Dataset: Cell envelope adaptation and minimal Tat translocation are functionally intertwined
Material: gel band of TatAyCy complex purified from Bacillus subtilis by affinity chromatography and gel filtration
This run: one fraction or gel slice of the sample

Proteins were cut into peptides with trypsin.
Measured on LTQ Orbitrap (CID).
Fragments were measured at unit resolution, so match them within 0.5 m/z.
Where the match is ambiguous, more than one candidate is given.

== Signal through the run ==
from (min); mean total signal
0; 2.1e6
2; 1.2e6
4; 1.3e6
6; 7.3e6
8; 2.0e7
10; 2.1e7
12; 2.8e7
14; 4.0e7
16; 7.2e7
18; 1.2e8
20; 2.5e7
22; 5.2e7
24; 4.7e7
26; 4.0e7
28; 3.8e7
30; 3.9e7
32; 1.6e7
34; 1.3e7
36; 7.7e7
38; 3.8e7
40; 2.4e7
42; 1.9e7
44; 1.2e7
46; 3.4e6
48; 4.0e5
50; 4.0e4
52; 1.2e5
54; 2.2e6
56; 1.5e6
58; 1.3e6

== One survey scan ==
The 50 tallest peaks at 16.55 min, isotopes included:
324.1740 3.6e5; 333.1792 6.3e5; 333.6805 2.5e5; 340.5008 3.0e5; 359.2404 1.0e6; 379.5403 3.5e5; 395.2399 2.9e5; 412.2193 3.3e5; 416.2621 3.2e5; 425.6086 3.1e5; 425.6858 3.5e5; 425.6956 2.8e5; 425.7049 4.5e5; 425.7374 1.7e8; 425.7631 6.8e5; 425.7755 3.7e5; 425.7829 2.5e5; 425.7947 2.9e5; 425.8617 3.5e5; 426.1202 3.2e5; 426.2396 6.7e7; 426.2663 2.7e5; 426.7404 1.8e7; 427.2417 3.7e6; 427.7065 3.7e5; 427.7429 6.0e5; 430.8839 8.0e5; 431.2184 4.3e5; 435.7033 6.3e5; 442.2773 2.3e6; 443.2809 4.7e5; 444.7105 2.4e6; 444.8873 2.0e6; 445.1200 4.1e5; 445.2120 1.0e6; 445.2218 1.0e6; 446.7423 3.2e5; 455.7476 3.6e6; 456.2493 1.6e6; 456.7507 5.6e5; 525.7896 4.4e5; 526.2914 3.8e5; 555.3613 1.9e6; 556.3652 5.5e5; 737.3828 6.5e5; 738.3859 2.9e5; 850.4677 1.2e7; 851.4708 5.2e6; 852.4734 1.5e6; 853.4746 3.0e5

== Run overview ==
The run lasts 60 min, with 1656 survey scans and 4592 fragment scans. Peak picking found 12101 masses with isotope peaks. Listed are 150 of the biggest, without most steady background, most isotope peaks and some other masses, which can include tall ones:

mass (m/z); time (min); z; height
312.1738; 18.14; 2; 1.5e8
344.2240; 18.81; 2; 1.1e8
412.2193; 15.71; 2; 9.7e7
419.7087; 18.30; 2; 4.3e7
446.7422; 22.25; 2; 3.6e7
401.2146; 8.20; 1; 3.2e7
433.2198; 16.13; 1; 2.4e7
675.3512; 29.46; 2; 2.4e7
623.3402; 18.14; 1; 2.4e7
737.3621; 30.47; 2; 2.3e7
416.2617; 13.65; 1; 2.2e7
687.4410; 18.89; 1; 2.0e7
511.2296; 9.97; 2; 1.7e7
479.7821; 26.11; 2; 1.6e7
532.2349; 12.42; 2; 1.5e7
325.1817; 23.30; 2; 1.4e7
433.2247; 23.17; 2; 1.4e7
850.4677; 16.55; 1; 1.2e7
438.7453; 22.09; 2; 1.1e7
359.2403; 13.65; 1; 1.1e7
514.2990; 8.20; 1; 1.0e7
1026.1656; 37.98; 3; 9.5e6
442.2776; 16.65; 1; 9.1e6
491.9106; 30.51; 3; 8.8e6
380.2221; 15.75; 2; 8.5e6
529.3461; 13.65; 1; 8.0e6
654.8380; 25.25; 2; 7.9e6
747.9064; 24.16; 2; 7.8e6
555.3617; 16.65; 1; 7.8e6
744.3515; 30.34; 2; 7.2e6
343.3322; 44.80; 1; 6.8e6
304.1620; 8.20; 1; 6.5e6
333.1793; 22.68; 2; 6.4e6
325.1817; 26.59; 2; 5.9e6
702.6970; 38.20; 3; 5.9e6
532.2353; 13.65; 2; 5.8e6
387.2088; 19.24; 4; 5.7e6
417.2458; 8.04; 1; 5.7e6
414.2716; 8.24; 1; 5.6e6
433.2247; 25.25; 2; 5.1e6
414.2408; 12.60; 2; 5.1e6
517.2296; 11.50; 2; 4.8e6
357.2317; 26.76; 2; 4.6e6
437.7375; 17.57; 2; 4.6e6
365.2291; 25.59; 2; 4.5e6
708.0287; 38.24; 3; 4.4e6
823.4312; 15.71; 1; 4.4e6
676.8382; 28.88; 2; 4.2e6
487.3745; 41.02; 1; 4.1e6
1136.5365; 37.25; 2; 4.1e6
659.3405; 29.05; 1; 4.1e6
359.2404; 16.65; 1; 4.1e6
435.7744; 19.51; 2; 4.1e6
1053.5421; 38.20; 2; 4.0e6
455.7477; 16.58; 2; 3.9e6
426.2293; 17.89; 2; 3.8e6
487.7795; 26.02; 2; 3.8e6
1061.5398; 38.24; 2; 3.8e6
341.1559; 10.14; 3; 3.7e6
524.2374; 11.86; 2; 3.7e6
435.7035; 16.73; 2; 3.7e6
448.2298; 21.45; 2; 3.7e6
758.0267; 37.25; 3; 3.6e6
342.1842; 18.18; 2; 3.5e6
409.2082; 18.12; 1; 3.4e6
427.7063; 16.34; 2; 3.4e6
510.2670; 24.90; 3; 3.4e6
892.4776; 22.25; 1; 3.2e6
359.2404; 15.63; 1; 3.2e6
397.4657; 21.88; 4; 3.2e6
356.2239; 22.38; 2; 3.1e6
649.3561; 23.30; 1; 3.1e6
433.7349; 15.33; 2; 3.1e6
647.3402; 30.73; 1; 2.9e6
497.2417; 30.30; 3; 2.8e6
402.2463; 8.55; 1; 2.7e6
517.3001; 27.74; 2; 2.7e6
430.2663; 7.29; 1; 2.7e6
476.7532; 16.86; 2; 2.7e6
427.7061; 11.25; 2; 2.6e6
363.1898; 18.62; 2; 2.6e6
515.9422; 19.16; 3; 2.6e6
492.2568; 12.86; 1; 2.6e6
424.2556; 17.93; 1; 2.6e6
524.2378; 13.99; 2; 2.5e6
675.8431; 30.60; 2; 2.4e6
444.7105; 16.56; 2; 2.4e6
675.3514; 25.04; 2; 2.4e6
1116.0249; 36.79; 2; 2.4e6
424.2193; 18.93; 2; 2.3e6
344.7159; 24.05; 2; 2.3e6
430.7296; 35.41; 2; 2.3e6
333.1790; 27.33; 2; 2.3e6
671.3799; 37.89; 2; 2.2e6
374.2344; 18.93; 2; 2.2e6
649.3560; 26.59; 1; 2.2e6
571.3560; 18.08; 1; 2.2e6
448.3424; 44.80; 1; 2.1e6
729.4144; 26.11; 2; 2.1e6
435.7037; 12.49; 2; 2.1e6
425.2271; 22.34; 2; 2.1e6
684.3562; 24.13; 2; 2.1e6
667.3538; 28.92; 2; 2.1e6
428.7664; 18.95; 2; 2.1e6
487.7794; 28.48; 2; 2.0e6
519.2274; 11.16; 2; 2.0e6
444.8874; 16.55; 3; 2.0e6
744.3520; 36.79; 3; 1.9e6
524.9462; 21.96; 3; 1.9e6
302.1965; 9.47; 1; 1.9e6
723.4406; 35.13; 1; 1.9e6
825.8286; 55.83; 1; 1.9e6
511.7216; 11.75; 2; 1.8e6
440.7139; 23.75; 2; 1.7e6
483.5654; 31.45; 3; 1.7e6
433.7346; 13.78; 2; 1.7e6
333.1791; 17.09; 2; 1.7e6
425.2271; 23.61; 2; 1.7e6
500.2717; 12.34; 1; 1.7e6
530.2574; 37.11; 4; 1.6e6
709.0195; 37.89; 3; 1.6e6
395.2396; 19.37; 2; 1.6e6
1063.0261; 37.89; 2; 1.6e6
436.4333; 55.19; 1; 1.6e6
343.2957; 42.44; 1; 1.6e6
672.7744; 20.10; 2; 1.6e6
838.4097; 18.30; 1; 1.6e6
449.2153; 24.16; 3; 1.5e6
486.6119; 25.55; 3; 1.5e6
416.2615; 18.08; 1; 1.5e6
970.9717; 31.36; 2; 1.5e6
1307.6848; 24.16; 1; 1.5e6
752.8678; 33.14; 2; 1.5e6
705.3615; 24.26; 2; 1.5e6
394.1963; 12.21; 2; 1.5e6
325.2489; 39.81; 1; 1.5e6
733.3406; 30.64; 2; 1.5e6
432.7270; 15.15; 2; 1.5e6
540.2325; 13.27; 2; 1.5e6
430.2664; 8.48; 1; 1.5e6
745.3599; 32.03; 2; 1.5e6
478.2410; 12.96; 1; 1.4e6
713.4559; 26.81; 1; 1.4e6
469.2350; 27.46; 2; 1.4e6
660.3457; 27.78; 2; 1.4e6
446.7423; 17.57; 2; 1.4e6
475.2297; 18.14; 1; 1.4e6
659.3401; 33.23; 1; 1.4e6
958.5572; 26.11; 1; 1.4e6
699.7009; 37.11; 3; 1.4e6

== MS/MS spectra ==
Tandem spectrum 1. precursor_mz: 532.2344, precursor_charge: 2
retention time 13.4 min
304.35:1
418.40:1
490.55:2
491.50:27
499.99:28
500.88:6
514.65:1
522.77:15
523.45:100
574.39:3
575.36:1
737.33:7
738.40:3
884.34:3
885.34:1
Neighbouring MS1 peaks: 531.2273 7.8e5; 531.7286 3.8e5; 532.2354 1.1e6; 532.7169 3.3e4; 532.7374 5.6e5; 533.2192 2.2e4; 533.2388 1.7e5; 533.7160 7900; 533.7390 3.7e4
First choice: (ac)-HM(ox)YGVNER
Estimated confidence: 0.90
Source protein: Small ribosomal subunit protein uS4 (rpsD, P21466)
Peak assignments: y_2 (304.35) | y_3 (418.40) | precursor-H2O²⁺ (523.45) | y_5 (574.39) | y_5 M+1 (575.36) | y_6 (737.33) | y_6 M+1 (738.40) | y_7 (884.34) | y_7 M+1 (885.34)

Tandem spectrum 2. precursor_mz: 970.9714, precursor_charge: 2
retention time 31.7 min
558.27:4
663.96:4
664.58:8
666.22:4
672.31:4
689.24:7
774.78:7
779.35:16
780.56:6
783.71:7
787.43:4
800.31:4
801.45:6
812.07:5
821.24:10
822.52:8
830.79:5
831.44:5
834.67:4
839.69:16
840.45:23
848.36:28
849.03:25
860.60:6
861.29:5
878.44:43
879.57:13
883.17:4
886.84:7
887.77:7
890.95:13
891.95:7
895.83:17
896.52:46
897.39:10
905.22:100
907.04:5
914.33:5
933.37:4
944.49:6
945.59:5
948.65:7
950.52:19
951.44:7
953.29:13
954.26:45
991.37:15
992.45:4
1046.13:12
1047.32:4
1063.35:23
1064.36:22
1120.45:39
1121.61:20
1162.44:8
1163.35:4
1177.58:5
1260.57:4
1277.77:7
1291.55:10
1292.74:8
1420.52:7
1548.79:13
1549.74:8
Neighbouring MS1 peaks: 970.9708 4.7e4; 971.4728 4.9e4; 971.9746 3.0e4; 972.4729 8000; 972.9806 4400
First choice: LGEHNIDVLEGNEQFIN
Estimated confidence: 0.99
Source protein: Trypsin (P00761, Sus scrofa), a common contaminant
Peak assignments: b_7 (779.35) | y_7 (821.24) | b_15²⁺ (848.36) | b_8-NH3 (861.29) | b_8 (878.44) | b_8 M+1 (879.57) | b_16²⁺ or y_16-H2O²⁺ (905.22) | y_16²⁺ (914.33) | y_8-NH3 (933.37) | y_8 (950.52) | y_8 M+1 (951.44) | b_9 (991.37) | b_9 M+1 (992.45) | y_9 (1063.35) | b_10 (1120.45) | b_10 M+1 (1121.61) | y_10 (1162.44) | y_10 M+1 (1163.35) | b_11 (1177.58) | y_11-NH3 (1260.57) | b_12 (1291.55) | b_12 M+1 (1292.74) | b_13 (1420.52) | b_14 (1548.79) | b_14 M+1 (1549.74)

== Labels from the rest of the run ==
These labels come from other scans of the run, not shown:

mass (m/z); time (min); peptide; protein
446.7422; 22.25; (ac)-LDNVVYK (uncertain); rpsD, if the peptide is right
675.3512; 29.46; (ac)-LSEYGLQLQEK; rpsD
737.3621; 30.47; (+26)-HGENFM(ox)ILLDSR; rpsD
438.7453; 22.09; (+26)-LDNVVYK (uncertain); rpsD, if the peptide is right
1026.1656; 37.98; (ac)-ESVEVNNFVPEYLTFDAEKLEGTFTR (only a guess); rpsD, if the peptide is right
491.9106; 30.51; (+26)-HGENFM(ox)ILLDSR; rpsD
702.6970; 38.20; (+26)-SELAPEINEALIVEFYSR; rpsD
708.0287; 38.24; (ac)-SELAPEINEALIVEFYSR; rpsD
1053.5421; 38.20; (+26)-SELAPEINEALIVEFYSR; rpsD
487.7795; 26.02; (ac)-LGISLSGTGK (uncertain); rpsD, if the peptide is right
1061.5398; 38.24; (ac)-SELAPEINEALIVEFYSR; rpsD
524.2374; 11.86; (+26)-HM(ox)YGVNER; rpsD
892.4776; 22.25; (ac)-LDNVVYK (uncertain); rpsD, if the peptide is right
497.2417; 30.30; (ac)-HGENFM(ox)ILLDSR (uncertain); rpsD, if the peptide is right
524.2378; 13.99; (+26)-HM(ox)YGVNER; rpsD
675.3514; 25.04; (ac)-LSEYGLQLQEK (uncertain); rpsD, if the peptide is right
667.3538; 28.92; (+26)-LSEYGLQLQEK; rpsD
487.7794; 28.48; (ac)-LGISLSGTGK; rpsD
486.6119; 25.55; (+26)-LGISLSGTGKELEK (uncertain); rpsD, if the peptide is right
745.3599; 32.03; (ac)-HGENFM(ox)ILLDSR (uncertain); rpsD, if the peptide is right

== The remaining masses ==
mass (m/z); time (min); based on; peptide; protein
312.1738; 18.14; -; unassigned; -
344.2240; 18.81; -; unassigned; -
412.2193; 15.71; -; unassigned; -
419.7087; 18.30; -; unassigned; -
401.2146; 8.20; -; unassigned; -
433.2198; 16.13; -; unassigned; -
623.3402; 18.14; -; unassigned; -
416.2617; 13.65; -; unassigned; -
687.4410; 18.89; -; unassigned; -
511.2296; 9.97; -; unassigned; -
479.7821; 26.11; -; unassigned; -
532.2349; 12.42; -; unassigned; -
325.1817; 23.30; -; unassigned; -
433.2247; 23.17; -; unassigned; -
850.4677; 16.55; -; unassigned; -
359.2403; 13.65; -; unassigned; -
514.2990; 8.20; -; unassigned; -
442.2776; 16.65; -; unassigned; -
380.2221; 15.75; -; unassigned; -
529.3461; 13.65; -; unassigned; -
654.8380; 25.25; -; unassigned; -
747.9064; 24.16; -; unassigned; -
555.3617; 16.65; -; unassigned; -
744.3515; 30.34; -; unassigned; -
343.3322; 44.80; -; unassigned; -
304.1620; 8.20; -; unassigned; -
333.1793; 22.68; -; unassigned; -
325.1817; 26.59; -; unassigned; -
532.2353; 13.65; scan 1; (ac)-HM(ox)YGVNER; rpsD
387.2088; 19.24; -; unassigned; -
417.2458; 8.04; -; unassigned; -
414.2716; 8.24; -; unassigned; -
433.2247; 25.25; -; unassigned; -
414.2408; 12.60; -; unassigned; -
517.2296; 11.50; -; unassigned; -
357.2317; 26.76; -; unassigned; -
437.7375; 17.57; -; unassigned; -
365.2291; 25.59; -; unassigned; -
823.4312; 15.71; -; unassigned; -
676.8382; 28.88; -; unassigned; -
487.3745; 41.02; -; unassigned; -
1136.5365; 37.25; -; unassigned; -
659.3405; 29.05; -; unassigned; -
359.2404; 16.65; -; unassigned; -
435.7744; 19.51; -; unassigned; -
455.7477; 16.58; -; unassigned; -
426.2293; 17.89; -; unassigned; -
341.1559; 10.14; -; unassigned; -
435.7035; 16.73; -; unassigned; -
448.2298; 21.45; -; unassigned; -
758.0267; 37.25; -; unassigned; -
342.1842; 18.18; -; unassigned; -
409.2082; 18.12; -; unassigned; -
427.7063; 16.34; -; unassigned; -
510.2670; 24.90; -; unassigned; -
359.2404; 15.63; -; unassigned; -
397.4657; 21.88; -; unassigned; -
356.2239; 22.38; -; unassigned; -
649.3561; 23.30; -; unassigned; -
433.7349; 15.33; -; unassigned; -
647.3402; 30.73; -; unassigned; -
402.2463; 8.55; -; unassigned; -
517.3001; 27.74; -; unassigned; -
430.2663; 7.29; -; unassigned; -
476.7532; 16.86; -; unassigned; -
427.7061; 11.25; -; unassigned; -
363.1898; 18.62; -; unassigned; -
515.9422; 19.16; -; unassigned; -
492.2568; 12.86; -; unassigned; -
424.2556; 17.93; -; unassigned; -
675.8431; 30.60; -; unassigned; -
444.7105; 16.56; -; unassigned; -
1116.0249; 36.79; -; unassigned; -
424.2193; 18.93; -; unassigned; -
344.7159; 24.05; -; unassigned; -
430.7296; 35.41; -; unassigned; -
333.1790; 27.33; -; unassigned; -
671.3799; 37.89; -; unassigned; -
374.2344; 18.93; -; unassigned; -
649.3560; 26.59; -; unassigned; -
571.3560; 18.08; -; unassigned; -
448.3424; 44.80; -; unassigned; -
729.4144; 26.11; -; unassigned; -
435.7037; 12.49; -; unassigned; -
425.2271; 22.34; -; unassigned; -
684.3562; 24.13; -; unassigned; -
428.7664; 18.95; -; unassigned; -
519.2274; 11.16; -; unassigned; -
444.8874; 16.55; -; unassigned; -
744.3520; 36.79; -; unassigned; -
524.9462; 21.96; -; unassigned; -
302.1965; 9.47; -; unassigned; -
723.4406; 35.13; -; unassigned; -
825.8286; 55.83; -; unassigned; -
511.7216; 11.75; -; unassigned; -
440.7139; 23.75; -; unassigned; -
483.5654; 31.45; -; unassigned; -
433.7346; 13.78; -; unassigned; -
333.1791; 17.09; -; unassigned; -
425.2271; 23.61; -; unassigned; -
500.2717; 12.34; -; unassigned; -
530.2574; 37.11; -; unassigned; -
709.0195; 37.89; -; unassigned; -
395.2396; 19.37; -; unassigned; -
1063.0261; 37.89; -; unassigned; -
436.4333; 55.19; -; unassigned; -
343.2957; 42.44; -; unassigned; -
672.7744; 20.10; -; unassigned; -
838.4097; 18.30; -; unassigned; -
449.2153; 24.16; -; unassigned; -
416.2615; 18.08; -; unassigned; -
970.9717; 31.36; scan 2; LGEHNIDVLEGNEQFIN; Trypsin (P00761) of Sus scrofa, a contaminant
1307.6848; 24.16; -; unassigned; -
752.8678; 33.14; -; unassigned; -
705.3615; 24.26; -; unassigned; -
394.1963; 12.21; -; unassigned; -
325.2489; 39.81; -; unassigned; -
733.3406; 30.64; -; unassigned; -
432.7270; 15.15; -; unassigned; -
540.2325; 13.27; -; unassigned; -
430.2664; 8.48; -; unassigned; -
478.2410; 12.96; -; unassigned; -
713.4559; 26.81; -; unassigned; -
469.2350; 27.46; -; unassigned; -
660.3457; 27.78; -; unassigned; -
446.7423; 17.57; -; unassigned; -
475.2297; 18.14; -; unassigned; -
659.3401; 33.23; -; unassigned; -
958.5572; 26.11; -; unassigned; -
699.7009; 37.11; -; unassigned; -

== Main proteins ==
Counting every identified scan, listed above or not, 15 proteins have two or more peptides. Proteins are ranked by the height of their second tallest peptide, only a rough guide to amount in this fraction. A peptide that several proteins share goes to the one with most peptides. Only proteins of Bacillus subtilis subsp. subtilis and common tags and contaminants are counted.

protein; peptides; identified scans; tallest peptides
Small ribosomal subunit protein uS4 (rpsD, P21466); 28; 605; 1.7e8 8.5e7 4.3e7
Trypsin (P00761, Sus scrofa), a common contaminant; 6; 16; 1.3e7 1.5e6 7.9e5
Large ribosomal subunit protein uL2 (rplB, P42919); 6; 11; 6.1e5 5.6e5 3.7e5
Keratin, type II cytoskeletal 1 (KRT1, P04264, Homo sapiens), a common contaminant; 12; 13; 4.9e5 3.9e5 2.3e5
Sec-independent protein translocase protein TatCy (tatC2, O05523); 3; 8; 4.6e5 3.1e5 4.4e4
Large ribosomal subunit protein bL35 (rpmI, P55874); 3; 3; 9.7e5 2.7e5 4.2e4
Keratin, type I cytoskeletal 9 (KRT9, P35527, Homo sapiens), a common contaminant; 8; 10; 2.7e5 1.4e5 1.2e5
ATP-dependent Clp protease proteolytic subunit (clpP, P80244); 2; 2; 2.1e5 1.4e5
Keratin, type I cytoskeletal 10 (KRT10, P13645, Homo sapiens), a common contaminant; 6; 6; 1.0e5 9.9e4 9.4e4
Large ribosomal subunit protein uL18 (rplR, P46899); 2; 2; 4.0e5 9.6e4
Small ribosomal subunit protein uS11 (rpsK, P04969); 2; 2; 1.2e5 9.6e4
Orotate phosphoribosyltransferase (pyrE, P25972); 2; 2; 9.8e4 8.5e4
1-acyl-sn-glycerol-3-phosphate acyltransferase (plsC, O07584); 3; 3; 5.9e4 5.7e4 4.6e4
rRNA adenine N-6-methyltransferase (A0A1U7PGT0); 6; 10; 9.9e4 5.6e4 3.8e4
Ktr system potassium uptake protein C (ktrC, P39760); 2; 2; 8.8e4 2.0e4